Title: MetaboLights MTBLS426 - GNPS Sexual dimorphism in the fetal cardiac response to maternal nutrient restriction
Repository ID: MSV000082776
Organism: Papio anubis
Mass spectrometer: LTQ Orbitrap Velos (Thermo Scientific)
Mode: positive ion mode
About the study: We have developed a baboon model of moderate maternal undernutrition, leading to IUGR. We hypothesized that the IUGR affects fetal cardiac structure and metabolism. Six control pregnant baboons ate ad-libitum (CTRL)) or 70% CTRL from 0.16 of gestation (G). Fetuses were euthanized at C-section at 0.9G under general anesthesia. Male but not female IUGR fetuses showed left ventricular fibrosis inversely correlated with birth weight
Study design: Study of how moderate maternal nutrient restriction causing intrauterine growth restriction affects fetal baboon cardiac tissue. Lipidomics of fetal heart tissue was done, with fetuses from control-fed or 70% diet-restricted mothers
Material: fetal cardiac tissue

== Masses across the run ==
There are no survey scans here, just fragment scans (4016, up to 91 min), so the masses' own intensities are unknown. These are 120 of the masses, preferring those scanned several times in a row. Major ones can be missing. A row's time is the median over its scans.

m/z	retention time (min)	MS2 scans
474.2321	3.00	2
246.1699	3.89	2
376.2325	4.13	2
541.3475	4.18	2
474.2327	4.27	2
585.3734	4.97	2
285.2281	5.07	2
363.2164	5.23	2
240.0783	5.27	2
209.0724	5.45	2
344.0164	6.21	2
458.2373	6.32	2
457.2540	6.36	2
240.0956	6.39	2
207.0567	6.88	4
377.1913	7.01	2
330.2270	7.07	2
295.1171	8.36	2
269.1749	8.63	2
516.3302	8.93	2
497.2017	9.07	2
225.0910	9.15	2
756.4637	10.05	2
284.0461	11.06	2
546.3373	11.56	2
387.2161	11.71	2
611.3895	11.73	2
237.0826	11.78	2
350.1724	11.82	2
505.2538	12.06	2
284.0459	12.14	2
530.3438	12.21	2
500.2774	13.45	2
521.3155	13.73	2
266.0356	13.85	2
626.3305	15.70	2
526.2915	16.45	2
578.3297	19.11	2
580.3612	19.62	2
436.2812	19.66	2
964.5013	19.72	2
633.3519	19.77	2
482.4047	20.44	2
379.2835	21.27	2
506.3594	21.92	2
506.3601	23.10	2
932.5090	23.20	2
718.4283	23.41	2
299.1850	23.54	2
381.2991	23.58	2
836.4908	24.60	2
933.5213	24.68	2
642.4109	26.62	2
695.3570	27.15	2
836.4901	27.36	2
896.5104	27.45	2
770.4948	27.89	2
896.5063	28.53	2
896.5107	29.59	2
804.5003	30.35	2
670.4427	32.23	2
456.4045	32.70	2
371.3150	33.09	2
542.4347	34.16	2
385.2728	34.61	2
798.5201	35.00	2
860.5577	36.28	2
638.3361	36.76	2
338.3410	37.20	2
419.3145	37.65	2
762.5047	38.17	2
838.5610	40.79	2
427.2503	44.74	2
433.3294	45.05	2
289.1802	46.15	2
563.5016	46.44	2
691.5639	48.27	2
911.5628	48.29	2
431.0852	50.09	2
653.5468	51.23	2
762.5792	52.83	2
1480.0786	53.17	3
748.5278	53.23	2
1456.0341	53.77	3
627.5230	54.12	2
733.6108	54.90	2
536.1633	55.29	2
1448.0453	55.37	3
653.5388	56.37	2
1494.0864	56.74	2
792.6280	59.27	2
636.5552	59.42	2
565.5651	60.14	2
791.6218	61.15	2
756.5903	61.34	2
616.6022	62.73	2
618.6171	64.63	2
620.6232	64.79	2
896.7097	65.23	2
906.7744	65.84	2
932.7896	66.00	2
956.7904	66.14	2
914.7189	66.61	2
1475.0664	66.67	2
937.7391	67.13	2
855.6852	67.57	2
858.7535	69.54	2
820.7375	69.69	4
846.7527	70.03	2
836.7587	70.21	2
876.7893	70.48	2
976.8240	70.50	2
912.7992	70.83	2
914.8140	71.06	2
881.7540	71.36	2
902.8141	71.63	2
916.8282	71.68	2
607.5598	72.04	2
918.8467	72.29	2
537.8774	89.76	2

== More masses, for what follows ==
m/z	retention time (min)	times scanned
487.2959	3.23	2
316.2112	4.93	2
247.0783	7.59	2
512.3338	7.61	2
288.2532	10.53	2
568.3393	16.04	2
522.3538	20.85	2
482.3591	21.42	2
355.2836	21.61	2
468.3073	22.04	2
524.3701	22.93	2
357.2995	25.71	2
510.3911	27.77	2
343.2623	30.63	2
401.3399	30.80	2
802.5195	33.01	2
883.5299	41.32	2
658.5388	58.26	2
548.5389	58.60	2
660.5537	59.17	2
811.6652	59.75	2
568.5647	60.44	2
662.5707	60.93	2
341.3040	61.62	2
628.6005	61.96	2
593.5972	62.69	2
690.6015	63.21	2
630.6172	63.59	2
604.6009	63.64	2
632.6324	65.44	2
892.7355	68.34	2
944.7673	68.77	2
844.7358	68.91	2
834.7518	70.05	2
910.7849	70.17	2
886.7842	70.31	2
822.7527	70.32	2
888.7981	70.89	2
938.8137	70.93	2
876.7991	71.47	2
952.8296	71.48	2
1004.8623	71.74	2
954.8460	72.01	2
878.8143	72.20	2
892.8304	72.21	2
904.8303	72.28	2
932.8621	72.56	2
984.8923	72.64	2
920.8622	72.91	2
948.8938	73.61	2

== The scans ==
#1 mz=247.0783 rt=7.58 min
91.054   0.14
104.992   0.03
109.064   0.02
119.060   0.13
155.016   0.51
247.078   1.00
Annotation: Likely 1-methyl-4-(4-methylphenyl)sulfonylbenzene, Cc1ccc(S(=O)(=O)c2ccc(C)cc2)cc1 (C14H14O2S, [M+H]+). Class: Benzene and substituted derivatives.
Ranked candidates for C14H14O2S [M+H]+:
- 1-methyl-4-(4-methylphenyl)sulfonylbenzene, Cc1ccc(S(=O)(=O)c2ccc(C)cc2)cc1 75%
- none of these 25%
Peak assignments:
- 247.078 = precursor
- 155.016 = C7H7O2S+ (piece *S(=O)(=O)c1ccc(C)cc1)
- 109.064 = C7H9O+
- 91.054 = C7H7+ (piece *c1ccc(C)cc1)

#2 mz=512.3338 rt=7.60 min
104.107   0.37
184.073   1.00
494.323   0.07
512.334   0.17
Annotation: Tentatively the lipid LPC 16:0;O (C24H50NO8P, [M+H]+).
Peak assignments:
- 512.334 = precursor
- 494.323 = C24H49NO7P+ (loss of H2O)
- 184.073 = C5H15NO4P+
- 104.107 = C5H14NO+

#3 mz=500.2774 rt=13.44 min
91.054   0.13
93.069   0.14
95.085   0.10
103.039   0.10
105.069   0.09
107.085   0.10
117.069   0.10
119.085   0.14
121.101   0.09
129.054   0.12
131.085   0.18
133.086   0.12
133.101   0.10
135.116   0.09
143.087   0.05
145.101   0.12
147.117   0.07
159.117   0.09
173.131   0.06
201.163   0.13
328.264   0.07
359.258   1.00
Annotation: LPE 20:5, C25H42NO7P, [M+H]+; lysophosphatidylethanolamine by its class-specific fragments.
Peak assignments:
- 359.258 = C23H35O3+
- 328.264 = C22H34NO+
- 201.163 = C15H21+
- 173.131 = C13H17+
- 159.117 = C12H15+
- 147.117 = C11H15+
- 145.101 = C11H13+
- 135.116 = C10H15+
- 133.101 = C10H13+
- 131.085 = C10H11+
- 129.054 = C6H9O3+
- 121.101 = C9H13+
- 119.085 = C9H11+
- 117.069 = C9H9+
- 107.085 = C8H11+
- 105.069 = C8H9+
- 103.039 = C4H7O3+
- 95.085 = C7H11+
- 93.069 = C7H9+
- 91.054 = C7H7+

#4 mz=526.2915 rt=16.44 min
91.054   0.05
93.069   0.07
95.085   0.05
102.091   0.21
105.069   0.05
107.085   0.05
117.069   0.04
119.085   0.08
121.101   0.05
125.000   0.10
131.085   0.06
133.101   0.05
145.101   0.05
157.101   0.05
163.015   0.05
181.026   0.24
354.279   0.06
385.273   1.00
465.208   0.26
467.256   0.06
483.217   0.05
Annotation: lysophosphatidylethanolamine; LPE 22:6; C27H44NO7P; [M+H]+. The chain is known only by its carbons and double bonds.
Peak assignments:
- 467.256 = C25H40O6P+ (loss of C2H5NO)
- 385.273 = C25H37O3+
- 181.026 = C5H10O5P+
- 163.015 = C5H8O4P+
- 157.101 = C12H13+
- 145.101 = C11H13+
- 133.101 = C10H13+
- 131.085 = C10H11+
- 121.101 = C9H13+
- 119.085 = C9H11+
- 117.069 = C9H9+
- 107.085 = C8H11+
- 105.069 = C8H9+
- 102.091 = C5H12NO+
- 95.085 = C7H11+
- 93.069 = C7H9+
- 91.054 = C7H7+

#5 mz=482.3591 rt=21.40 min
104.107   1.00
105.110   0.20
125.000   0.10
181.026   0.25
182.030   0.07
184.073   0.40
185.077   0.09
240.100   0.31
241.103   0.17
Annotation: LPC O-16:0, C24H52NO6P, [M+H]+ (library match). Compound class: ether lysophosphatidylcholine.
Peak assignments:
- 240.100 = C8H19NO5P+
- 184.073 = C5H15NO4P+
- 181.026 = C5H10O5P+
- 125.000 = C2H6O4P+
- 104.107 = C5H14NO+

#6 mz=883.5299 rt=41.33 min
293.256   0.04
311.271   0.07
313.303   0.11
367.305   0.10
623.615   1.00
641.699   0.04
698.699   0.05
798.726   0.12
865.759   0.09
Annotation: Probably PI 38:6, C47H79O13P, as [M+H]+. A better scan would help confirm this.
Peak assignments:
- 311.271 = C23H35+

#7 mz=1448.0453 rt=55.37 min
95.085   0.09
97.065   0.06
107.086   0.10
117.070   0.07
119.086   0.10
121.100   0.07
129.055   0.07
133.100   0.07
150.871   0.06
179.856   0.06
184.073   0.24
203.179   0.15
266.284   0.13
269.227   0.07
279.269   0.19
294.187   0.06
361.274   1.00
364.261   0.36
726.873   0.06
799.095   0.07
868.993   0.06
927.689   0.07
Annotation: Probably PE O-36:5, C41H74NO7P, as [2M+H]+. Another ion of the same compound would help confirm this.
Peak assignments:
- 364.261 = C18H39NO4P+
- 361.274 = C23H37O3+
- 279.269 = C19H35O+
- 266.284 = C18H36N+
- 203.179 = C15H23+
- 184.073 = C5H15NO4P+
- 129.055 = C6H9O3+
- 121.100 = C9H13+
- 119.086 = C9H11+
- 117.070 = C9H9+
- 107.086 = C8H11+
- 97.065 = C6H9O+
- 95.085 = C7H11+

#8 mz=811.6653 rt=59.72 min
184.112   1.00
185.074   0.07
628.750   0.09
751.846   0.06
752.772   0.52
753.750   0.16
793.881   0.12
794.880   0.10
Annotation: Tentatively the lipid SM 42:3;O2 (C47H91N2O6P, [M+H]+).
Peak assignments:
- 184.112 = C13H14N+

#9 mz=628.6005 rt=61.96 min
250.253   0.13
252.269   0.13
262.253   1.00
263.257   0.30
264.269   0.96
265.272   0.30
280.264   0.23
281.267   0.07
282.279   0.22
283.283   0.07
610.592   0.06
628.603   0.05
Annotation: Level 3: Cer 42:3;O2 | C42H79NO3 | [M+H-H2O]+.
Peak assignments:
- 628.603 = precursor
- 610.592 = C42H76NO+ (loss of H2O)
- 282.279 = C18H36NO+
- 280.264 = C18H34NO+
- 264.269 = C18H34N+
- 262.253 = C18H32N+
- 252.269 = C17H34N+
- 250.253 = C17H32N+

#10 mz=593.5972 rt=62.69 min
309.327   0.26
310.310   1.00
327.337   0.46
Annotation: Likely CCCCCCCCCCCCCCCCCC(=O)NCCNC(=O)CCCCCCCCCCCCCCCCC or a close isomer (C38H76N2O2, [M+H]+). Class: Fatty Acyls.
Peak assignments:
- 327.337 = C20H43N2O+
- 310.310 = C20H40NO+
- 309.327 = C20H41N2+

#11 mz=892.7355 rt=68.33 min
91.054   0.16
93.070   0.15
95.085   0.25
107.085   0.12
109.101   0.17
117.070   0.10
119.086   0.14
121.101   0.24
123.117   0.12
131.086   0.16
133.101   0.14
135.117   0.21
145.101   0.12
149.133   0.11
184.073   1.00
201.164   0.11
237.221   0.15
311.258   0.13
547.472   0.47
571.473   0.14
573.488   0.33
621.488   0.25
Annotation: Level 3: TG 54:8 | C57H94O6 | [M+NH4]+.
Peak assignments:
- 621.488 = C41H65O4+
- 573.488 = C37H65O4+
- 571.473 = C37H63O4+
- 547.472 = C35H63O4+
- 311.258 = C19H35O3+
- 237.221 = C16H29O+
- 201.164 = C15H21+
- 149.133 = C11H17+
- 145.101 = C11H13+
- 135.117 = C10H15+
- 133.101 = C10H13+
- 131.086 = C10H11+
- 123.117 = C9H15+
- 121.101 = C9H13+
- 119.086 = C9H11+
- 117.070 = C9H9+
- 109.101 = C8H13+
- 107.085 = C8H11+
- 95.085 = C7H11+
- 93.070 = C7H9+
- 91.054 = C7H7+

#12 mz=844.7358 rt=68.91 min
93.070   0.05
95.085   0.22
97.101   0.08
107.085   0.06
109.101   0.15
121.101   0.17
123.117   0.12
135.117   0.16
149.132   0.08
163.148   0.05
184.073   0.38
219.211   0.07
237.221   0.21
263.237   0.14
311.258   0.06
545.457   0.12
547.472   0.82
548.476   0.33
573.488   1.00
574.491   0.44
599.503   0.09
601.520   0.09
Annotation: [M+NH4]+ of TG 50:4, C53H94O6 (rule-based lipid annotation).
Peak assignments:
- 601.520 = C39H69O4+
- 599.503 = C39H67O4+
- 573.488 = C37H65O4+
- 547.472 = C35H63O4+
- 545.457 = C35H61O4+
- 311.258 = C19H35O3+
- 263.237 = C18H31O+
- 237.221 = C16H29O+
- 219.211 = C16H27+
- 163.148 = C12H19+
- 149.132 = C11H17+
- 135.117 = C10H15+
- 123.117 = C9H15+
- 121.101 = C9H13+
- 109.101 = C8H13+
- 107.085 = C8H11+
- 97.101 = C7H13+
- 95.085 = C7H11+
- 93.070 = C7H9+

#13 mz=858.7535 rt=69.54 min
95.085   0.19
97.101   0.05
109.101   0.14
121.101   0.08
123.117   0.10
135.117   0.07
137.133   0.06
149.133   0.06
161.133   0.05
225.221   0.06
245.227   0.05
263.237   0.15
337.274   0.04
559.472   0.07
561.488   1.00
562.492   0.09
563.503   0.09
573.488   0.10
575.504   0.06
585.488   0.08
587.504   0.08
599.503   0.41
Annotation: [M+NH4]+ of TG 51:4, C54H96O6 (rule-based lipid annotation).
Peak assignments:
- 599.503 = C39H67O4+
- 587.504 = C38H67O4+
- 585.488 = C38H65O4+
- 575.504 = C37H67O4+
- 573.488 = C37H65O4+
- 563.503 = C36H67O4+
- 561.488 = C36H65O4+
- 559.472 = C36H63O4+
- 337.274 = C21H37O3+
- 263.237 = C18H31O+
- 245.227 = C18H29+
- 225.221 = C15H29O+
- 161.133 = C12H17+
- 149.133 = C11H17+
- 137.133 = C10H17+
- 135.117 = C10H15+
- 123.117 = C9H15+
- 121.101 = C9H13+
- 109.101 = C8H13+
- 97.101 = C7H13+
- 95.085 = C7H11+

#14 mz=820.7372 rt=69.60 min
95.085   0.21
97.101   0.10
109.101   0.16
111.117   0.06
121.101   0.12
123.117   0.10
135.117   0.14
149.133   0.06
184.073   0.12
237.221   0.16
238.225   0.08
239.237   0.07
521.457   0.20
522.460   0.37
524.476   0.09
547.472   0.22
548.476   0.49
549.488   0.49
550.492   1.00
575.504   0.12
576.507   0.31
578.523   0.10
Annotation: [M+NH4]+ of TG 48:2, C51H94O6 (rule-based lipid annotation).
Peak assignments:
- 576.507 = C37H68O4+•
- 575.504 = C37H67O4+
- 549.488 = C35H65O4+
- 547.472 = C35H63O4+
- 521.457 = C33H61O4+
- 239.237 = C16H31O+
- 237.221 = C16H29O+
- 149.133 = C11H17+
- 135.117 = C10H15+
- 123.117 = C9H15+
- 121.101 = C9H13+
- 111.117 = C8H15+
- 109.101 = C8H13+
- 97.101 = C7H13+
- 95.085 = C7H11+

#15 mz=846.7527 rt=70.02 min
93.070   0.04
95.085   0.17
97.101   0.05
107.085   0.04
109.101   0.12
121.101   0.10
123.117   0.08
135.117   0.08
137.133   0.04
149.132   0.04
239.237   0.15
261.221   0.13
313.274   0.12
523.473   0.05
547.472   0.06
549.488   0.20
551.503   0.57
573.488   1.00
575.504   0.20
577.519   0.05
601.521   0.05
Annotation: [M+NH4]+ of TG 50:3, C53H96O6 (rule-based lipid annotation).
Peak assignments:
- 601.521 = C39H69O4+
- 577.519 = C37H69O4+
- 575.504 = C37H67O4+
- 573.488 = C37H65O4+
- 551.503 = C35H67O4+
- 549.488 = C35H65O4+
- 547.472 = C35H63O4+
- 523.473 = C33H63O4+
- 313.274 = C19H37O3+
- 261.221 = C18H29O+
- 239.237 = C16H31O+
- 149.132 = C11H17+
- 137.133 = C10H17+
- 135.117 = C10H15+
- 123.117 = C9H15+
- 121.101 = C9H13+
- 109.101 = C8H13+
- 107.085 = C8H11+
- 97.101 = C7H13+
- 95.085 = C7H11+
- 93.070 = C7H9+

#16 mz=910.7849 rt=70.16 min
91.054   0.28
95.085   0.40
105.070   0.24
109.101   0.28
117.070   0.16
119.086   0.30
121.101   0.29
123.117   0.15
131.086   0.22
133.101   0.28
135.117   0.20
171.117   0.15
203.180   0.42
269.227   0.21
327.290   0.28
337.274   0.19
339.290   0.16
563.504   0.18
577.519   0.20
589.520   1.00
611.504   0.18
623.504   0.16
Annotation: Lipid: TG 55:6 (C58H100O6, [M+NH4]+).
Peak assignments:
- 623.504 = C41H67O4+
- 611.504 = C40H67O4+
- 589.520 = C38H69O4+
- 577.519 = C37H69O4+
- 563.504 = C36H67O4+
- 339.290 = C21H39O3+
- 337.274 = C21H37O3+
- 327.290 = C20H39O3+
- 269.227 = C20H29+
- 203.180 = C15H23+
- 171.117 = C13H15+
- 135.117 = C10H15+
- 133.101 = C10H13+
- 131.086 = C10H11+
- 123.117 = C9H15+
- 121.101 = C9H13+
- 119.086 = C9H11+
- 117.070 = C9H9+
- 109.101 = C8H13+
- 105.070 = C8H9+
- 95.085 = C7H11+
- 91.054 = C7H7+

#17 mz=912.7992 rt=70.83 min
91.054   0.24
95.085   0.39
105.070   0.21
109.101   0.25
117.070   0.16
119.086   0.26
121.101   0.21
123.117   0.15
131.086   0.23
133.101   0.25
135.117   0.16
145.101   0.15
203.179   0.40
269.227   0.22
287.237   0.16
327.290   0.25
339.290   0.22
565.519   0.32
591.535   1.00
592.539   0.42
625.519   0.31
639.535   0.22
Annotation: Lipid: TG 55:5 (C58H102O6, [M+NH4]+).
Peak assignments:
- 639.535 = C42H71O4+
- 625.519 = C41H69O4+
- 591.535 = C38H71O4+
- 565.519 = C36H69O4+
- 339.290 = C21H39O3+
- 327.290 = C20H39O3+
- 287.237 = C20H31O+
- 269.227 = C20H29+
- 203.179 = C15H23+
- 145.101 = C11H13+
- 135.117 = C10H15+
- 133.101 = C10H13+
- 131.086 = C10H11+
- 123.117 = C9H15+
- 121.101 = C9H13+
- 119.086 = C9H11+
- 117.070 = C9H9+
- 109.101 = C8H13+
- 105.070 = C8H9+
- 95.085 = C7H11+
- 91.054 = C7H7+

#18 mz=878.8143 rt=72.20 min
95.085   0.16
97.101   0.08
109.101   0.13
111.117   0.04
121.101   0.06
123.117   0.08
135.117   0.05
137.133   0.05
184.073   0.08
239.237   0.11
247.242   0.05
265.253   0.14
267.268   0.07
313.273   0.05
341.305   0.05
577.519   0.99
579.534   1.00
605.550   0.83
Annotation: Lipid: TG 52:1 (C55H104O6, [M+NH4]+).
Peak assignments:
- 605.550 = C39H73O4+
- 579.534 = C37H71O4+
- 577.519 = C37H69O4+
- 341.305 = C21H41O3+
- 313.273 = C19H37O3+
- 267.268 = C18H35O+
- 265.253 = C18H33O+
- 247.242 = C18H31+
- 239.237 = C16H31O+
- 137.133 = C10H17+
- 135.117 = C10H15+
- 123.117 = C9H15+
- 121.101 = C9H13+
- 111.117 = C8H15+
- 109.101 = C8H13+
- 97.101 = C7H13+
- 95.085 = C7H11+

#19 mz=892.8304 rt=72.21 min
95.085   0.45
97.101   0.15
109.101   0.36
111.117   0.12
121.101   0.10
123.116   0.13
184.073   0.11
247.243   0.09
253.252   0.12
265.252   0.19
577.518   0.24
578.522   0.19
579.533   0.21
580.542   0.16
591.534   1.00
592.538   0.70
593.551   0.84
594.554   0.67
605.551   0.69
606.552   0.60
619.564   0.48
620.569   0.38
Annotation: Lipid: TG 53:1 (C56H106O6, [M+NH4]+).
Peak assignments:
- 619.564 = C40H75O4+
- 605.551 = C39H73O4+
- 593.551 = C38H73O4+
- 591.534 = C38H71O4+
- 579.533 = C37H71O4+
- 577.518 = C37H69O4+
- 265.252 = C18H33O+
- 253.252 = C17H33O+
- 247.243 = C18H31+
- 123.116 = C9H15+
- 121.101 = C9H13+
- 111.117 = C8H15+
- 109.101 = C8H13+
- 97.101 = C7H13+
- 95.085 = C7H11+

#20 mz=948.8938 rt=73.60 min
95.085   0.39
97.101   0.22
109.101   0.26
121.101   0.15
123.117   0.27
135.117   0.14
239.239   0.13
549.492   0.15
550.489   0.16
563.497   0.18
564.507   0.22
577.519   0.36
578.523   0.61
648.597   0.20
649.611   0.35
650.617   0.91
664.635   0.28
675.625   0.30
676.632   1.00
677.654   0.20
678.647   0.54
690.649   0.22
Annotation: Lipid: TG 57:1 (C60H114O6, [M+NH4]+).
Peak assignments:
- 675.625 = C44H83O4+
- 649.611 = C42H81O4+
- 577.519 = C37H69O4+
- 135.117 = C10H15+
- 123.117 = C9H15+
- 121.101 = C9H13+
- 109.101 = C8H13+
- 97.101 = C7H13+
- 95.085 = C7H11+

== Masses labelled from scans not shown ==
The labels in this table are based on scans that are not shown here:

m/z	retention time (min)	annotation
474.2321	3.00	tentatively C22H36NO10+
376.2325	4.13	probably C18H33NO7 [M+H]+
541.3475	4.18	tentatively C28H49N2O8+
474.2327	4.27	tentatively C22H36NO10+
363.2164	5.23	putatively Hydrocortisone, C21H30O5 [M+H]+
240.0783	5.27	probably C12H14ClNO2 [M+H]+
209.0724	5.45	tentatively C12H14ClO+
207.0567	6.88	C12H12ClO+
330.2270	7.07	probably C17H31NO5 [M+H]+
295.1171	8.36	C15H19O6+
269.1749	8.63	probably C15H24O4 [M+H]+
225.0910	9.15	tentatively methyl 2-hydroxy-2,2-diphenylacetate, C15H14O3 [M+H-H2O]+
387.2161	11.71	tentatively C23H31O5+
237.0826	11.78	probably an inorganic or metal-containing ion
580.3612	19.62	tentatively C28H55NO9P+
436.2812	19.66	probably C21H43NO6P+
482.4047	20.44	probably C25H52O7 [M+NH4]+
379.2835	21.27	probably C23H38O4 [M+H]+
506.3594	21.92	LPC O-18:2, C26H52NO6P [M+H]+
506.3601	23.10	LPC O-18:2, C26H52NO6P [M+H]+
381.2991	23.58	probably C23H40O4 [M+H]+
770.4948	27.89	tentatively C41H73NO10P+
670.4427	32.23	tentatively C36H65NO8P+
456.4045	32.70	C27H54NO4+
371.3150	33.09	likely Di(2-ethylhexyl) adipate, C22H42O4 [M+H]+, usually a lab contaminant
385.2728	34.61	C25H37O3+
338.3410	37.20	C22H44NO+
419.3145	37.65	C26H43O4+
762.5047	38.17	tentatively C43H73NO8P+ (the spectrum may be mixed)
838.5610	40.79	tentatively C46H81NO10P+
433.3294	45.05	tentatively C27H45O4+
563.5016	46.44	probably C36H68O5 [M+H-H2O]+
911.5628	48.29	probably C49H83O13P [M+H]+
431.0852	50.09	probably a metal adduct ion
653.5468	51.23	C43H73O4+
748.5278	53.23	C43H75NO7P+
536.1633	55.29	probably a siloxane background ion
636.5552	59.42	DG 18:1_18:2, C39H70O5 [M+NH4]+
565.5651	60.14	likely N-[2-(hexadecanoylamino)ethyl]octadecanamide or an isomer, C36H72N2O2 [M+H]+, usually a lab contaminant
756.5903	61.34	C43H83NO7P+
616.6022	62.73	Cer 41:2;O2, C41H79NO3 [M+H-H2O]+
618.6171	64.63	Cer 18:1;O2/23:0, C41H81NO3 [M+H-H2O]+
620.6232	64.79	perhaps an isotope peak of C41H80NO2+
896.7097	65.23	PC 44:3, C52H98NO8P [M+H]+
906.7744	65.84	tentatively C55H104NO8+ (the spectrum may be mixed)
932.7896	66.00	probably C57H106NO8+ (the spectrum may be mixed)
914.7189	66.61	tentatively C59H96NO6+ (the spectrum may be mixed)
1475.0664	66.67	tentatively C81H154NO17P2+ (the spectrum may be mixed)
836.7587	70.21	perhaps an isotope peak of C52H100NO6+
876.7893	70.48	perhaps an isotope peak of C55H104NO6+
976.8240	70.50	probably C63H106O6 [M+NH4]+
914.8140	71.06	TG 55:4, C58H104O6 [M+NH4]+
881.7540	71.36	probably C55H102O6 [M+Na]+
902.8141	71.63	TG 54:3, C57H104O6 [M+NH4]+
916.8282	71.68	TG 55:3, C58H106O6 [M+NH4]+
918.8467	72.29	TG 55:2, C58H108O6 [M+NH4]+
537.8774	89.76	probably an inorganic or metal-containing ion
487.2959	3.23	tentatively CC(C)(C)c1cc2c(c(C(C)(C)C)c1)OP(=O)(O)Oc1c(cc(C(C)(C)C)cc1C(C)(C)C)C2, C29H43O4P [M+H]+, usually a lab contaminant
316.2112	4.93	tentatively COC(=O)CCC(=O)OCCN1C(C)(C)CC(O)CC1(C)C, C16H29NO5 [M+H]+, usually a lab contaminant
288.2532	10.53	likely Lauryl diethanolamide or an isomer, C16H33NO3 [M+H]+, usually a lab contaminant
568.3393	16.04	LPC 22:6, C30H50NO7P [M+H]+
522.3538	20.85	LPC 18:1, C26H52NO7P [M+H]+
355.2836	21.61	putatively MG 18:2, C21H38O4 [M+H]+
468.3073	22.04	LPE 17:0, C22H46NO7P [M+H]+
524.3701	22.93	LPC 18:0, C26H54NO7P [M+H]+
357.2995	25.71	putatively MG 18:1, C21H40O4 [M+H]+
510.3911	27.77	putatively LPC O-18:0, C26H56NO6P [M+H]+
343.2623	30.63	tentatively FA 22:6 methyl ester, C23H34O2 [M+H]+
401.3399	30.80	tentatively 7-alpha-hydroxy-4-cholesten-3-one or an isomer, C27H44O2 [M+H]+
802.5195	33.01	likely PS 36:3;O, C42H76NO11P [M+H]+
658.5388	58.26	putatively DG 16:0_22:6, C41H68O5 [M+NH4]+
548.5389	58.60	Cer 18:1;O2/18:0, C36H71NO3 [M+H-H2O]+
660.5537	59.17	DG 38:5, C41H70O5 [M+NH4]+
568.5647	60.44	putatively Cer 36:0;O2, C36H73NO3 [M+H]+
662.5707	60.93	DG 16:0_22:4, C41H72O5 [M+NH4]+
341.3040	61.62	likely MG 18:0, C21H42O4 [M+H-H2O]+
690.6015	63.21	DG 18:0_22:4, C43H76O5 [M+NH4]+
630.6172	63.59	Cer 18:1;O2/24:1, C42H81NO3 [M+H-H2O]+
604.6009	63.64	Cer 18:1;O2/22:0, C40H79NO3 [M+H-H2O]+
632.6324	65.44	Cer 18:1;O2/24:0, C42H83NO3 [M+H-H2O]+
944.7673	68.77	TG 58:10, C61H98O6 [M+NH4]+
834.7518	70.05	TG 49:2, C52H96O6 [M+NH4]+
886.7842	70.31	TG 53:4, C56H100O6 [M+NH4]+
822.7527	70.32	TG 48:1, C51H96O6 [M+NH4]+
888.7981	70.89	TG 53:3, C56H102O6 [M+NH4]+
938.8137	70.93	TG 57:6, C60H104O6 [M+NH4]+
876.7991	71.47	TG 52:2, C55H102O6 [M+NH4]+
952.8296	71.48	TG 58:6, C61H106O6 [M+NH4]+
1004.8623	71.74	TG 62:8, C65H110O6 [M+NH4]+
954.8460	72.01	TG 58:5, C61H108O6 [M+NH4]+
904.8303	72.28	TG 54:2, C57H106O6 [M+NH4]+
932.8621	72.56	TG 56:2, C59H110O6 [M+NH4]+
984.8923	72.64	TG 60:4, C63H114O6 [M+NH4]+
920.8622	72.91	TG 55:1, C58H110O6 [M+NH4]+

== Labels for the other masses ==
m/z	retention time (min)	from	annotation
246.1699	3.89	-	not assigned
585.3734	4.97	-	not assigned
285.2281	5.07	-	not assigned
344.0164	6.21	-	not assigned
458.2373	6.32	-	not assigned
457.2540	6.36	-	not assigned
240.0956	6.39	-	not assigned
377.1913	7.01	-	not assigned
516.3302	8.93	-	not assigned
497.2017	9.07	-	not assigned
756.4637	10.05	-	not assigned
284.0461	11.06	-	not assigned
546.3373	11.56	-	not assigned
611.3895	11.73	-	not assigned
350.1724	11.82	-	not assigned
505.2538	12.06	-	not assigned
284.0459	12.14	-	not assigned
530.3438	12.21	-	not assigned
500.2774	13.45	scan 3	LPE 20:5, C25H42NO7P [M+H]+
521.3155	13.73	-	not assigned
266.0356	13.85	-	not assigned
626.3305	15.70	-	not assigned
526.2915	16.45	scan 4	LPE 22:6, C27H44NO7P [M+H]+
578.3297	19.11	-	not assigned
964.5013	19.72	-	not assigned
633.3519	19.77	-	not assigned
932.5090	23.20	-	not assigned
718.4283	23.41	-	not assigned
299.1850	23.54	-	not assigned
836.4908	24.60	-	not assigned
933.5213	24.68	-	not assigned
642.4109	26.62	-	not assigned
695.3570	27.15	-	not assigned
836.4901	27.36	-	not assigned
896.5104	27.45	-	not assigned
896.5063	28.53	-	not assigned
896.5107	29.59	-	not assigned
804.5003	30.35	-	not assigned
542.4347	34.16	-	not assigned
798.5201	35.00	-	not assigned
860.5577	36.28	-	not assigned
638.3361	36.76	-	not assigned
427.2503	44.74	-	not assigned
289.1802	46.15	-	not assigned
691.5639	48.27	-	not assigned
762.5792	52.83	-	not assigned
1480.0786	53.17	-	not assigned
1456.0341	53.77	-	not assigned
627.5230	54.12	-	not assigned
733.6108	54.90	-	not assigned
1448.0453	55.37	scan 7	likely PE O-36:5, C41H74NO7P [2M+H]+
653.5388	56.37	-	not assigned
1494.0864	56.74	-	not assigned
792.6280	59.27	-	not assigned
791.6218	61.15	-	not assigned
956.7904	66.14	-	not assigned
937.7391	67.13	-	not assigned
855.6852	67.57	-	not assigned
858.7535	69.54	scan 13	TG 51:4, C54H96O6 [M+NH4]+
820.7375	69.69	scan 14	TG 48:2, C51H94O6 [M+NH4]+
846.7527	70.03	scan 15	TG 50:3, C53H96O6 [M+NH4]+
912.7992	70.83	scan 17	TG 55:5, C58H102O6 [M+NH4]+
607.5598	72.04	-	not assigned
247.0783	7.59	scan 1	likely 1-methyl-4-(4-methylphenyl)sulfonylbenzene, C14H14O2S [M+H]+, usually a lab contaminant
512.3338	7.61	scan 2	tentatively LPC 16:0;O, C24H50NO8P [M+H]+
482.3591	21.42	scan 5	putatively LPC O-16:0, C24H52NO6P [M+H]+
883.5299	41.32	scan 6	likely PI 38:6, C47H79O13P [M+H]+
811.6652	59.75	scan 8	tentatively SM 42:3;O2, C47H91N2O6P [M+H]+
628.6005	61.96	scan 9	Cer 42:3;O2, C42H79NO3 [M+H-H2O]+
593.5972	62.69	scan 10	likely CCCCCCCCCCCCCCCCCC(=O)NCCNC(=O)CCCCCCCCCCCCCCCCC or an isomer, C38H76N2O2 [M+H]+, usually a lab contaminant
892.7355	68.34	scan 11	TG 54:8, C57H94O6 [M+NH4]+
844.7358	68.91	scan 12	TG 50:4, C53H94O6 [M+NH4]+
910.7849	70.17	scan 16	TG 55:6, C58H100O6 [M+NH4]+
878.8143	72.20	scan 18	TG 52:1, C55H104O6 [M+NH4]+
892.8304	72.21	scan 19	TG 53:1, C56H106O6 [M+NH4]+
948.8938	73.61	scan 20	TG 57:1, C60H114O6 [M+NH4]+

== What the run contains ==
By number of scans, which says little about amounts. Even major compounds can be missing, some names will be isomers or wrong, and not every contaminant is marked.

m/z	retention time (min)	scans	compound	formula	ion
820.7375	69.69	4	TG 48:2	C51H94O6	[M+NH4]+
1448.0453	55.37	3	likely PE O-36:5	C41H74NO7P	[2M+H]+
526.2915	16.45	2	LPE 22:6	C27H44NO7P	[M+H]+
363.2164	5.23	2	putatively Hydrocortisone	C21H30O5	[M+H]+
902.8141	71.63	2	TG 54:3	C57H104O6	[M+NH4]+
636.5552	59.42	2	DG 18:1_18:2	C39H70O5	[M+NH4]+
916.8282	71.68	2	TG 55:3	C58H106O6	[M+NH4]+
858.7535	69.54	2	TG 51:4	C54H96O6	[M+NH4]+
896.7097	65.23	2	PC 44:3	C52H98NO8P	[M+H]+
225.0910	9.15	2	tentatively methyl 2-hydroxy-2,2-diphenylacetate	C15H14O3	[M+H-H2O]+
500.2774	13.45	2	LPE 20:5	C25H42NO7P	[M+H]+
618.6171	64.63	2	Cer 18:1;O2/23:0	C41H81NO3	[M+H-H2O]+
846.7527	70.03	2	TG 50:3	C53H96O6	[M+NH4]+
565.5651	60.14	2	likely N-[2-(hexadecanoylamino)ethyl]octadecanamide or an isomer, usually a lab contaminant	C36H72N2O2	[M+H]+
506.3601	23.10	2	LPC O-18:2	C26H52NO6P	[M+H]+
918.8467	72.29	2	TG 55:2	C58H108O6	[M+NH4]+
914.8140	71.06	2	TG 55:4	C58H104O6	[M+NH4]+
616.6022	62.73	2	Cer 41:2;O2	C41H79NO3	[M+H-H2O]+
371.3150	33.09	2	likely Di(2-ethylhexyl) adipate, usually a lab contaminant	C22H42O4	[M+H]+
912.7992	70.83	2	TG 55:5	C58H102O6	[M+NH4]+
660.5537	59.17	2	DG 38:5	C41H70O5	[M+NH4]+
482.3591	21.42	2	putatively LPC O-16:0	C24H52NO6P	[M+H]+
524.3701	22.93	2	LPC 18:0	C26H54NO7P	[M+H]+
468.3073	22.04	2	LPE 17:0	C22H46NO7P	[M+H]+
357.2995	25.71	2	putatively MG 18:1	C21H40O4	[M+H]+
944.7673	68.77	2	TG 58:10	C61H98O6	[M+NH4]+
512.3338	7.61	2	tentatively LPC 16:0;O	C24H50NO8P	[M+H]+
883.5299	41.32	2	likely PI 38:6	C47H79O13P	[M+H]+
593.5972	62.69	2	likely CCCCCCCCCCCCCCCCCC(=O)NCCNC(=O)CCCCCCCCCCCCCCCCC or an isomer, usually a lab contaminant	C38H76N2O2	[M+H]+
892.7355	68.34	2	TG 54:8	C57H94O6	[M+NH4]+
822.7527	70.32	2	TG 48:1	C51H96O6	[M+NH4]+
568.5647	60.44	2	putatively Cer 36:0;O2	C36H73NO3	[M+H]+
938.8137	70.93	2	TG 57:6	C60H104O6	[M+NH4]+
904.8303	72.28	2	TG 54:2	C57H106O6	[M+NH4]+
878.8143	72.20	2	TG 52:1	C55H104O6	[M+NH4]+
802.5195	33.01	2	likely PS 36:3;O	C42H76NO11P	[M+H]+
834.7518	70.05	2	TG 49:2	C52H96O6	[M+NH4]+
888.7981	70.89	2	TG 53:3	C56H102O6	[M+NH4]+
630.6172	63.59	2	Cer 18:1;O2/24:1	C42H81NO3	[M+H-H2O]+
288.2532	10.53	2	likely Lauryl diethanolamide or an isomer, usually a lab contaminant	C16H33NO3	[M+H]+
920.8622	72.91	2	TG 55:1	C58H110O6	[M+NH4]+
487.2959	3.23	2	tentatively CC(C)(C)c1cc2c(c(C(C)(C)C)c1)OP(=O)(O)Oc1c(cc(C(C)(C)C)cc1C(C)(C)C)C2, usually a lab contaminant	C29H43O4P	[M+H]+
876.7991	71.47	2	TG 52:2	C55H102O6	[M+NH4]+
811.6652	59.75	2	tentatively SM 42:3;O2	C47H91N2O6P	[M+H]+
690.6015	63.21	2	DG 18:0_22:4	C43H76O5	[M+NH4]+
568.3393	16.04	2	LPC 22:6	C30H50NO7P	[M+H]+
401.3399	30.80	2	tentatively 7-alpha-hydroxy-4-cholesten-3-one or an isomer	C27H44O2	[M+H]+
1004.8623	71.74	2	TG 62:8	C65H110O6	[M+NH4]+
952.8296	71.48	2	TG 58:6	C61H106O6	[M+NH4]+
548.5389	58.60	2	Cer 18:1;O2/18:0	C36H71NO3	[M+H-H2O]+
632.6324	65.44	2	Cer 18:1;O2/24:0	C42H83NO3	[M+H-H2O]+
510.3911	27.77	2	putatively LPC O-18:0	C26H56NO6P	[M+H]+
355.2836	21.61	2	putatively MG 18:2	C21H38O4	[M+H]+
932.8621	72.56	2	TG 56:2	C59H110O6	[M+NH4]+
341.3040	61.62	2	likely MG 18:0	C21H42O4	[M+H-H2O]+
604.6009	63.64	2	Cer 18:1;O2/22:0	C40H79NO3	[M+H-H2O]+
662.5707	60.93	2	DG 16:0_22:4	C41H72O5	[M+NH4]+
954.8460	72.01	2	TG 58:5	C61H108O6	[M+NH4]+
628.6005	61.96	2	Cer 42:3;O2	C42H79NO3	[M+H-H2O]+
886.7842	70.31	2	TG 53:4	C56H100O6	[M+NH4]+
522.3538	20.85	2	LPC 18:1	C26H52NO7P	[M+H]+
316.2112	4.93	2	tentatively COC(=O)CCC(=O)OCCN1C(C)(C)CC(O)CC1(C)C, usually a lab contaminant	C16H29NO5	[M+H]+
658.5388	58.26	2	putatively DG 16:0_22:6	C41H68O5	[M+NH4]+
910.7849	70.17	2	TG 55:6	C58H100O6	[M+NH4]+
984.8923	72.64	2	TG 60:4	C63H114O6	[M+NH4]+
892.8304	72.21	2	TG 53:1	C56H106O6	[M+NH4]+
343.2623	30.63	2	tentatively FA 22:6 methyl ester	C23H34O2	[M+H]+
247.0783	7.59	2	likely 1-methyl-4-(4-methylphenyl)sulfonylbenzene, usually a lab contaminant	C14H14O2S	[M+H]+
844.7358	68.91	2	TG 50:4	C53H94O6	[M+NH4]+
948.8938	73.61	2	TG 57:1	C60H114O6	[M+NH4]+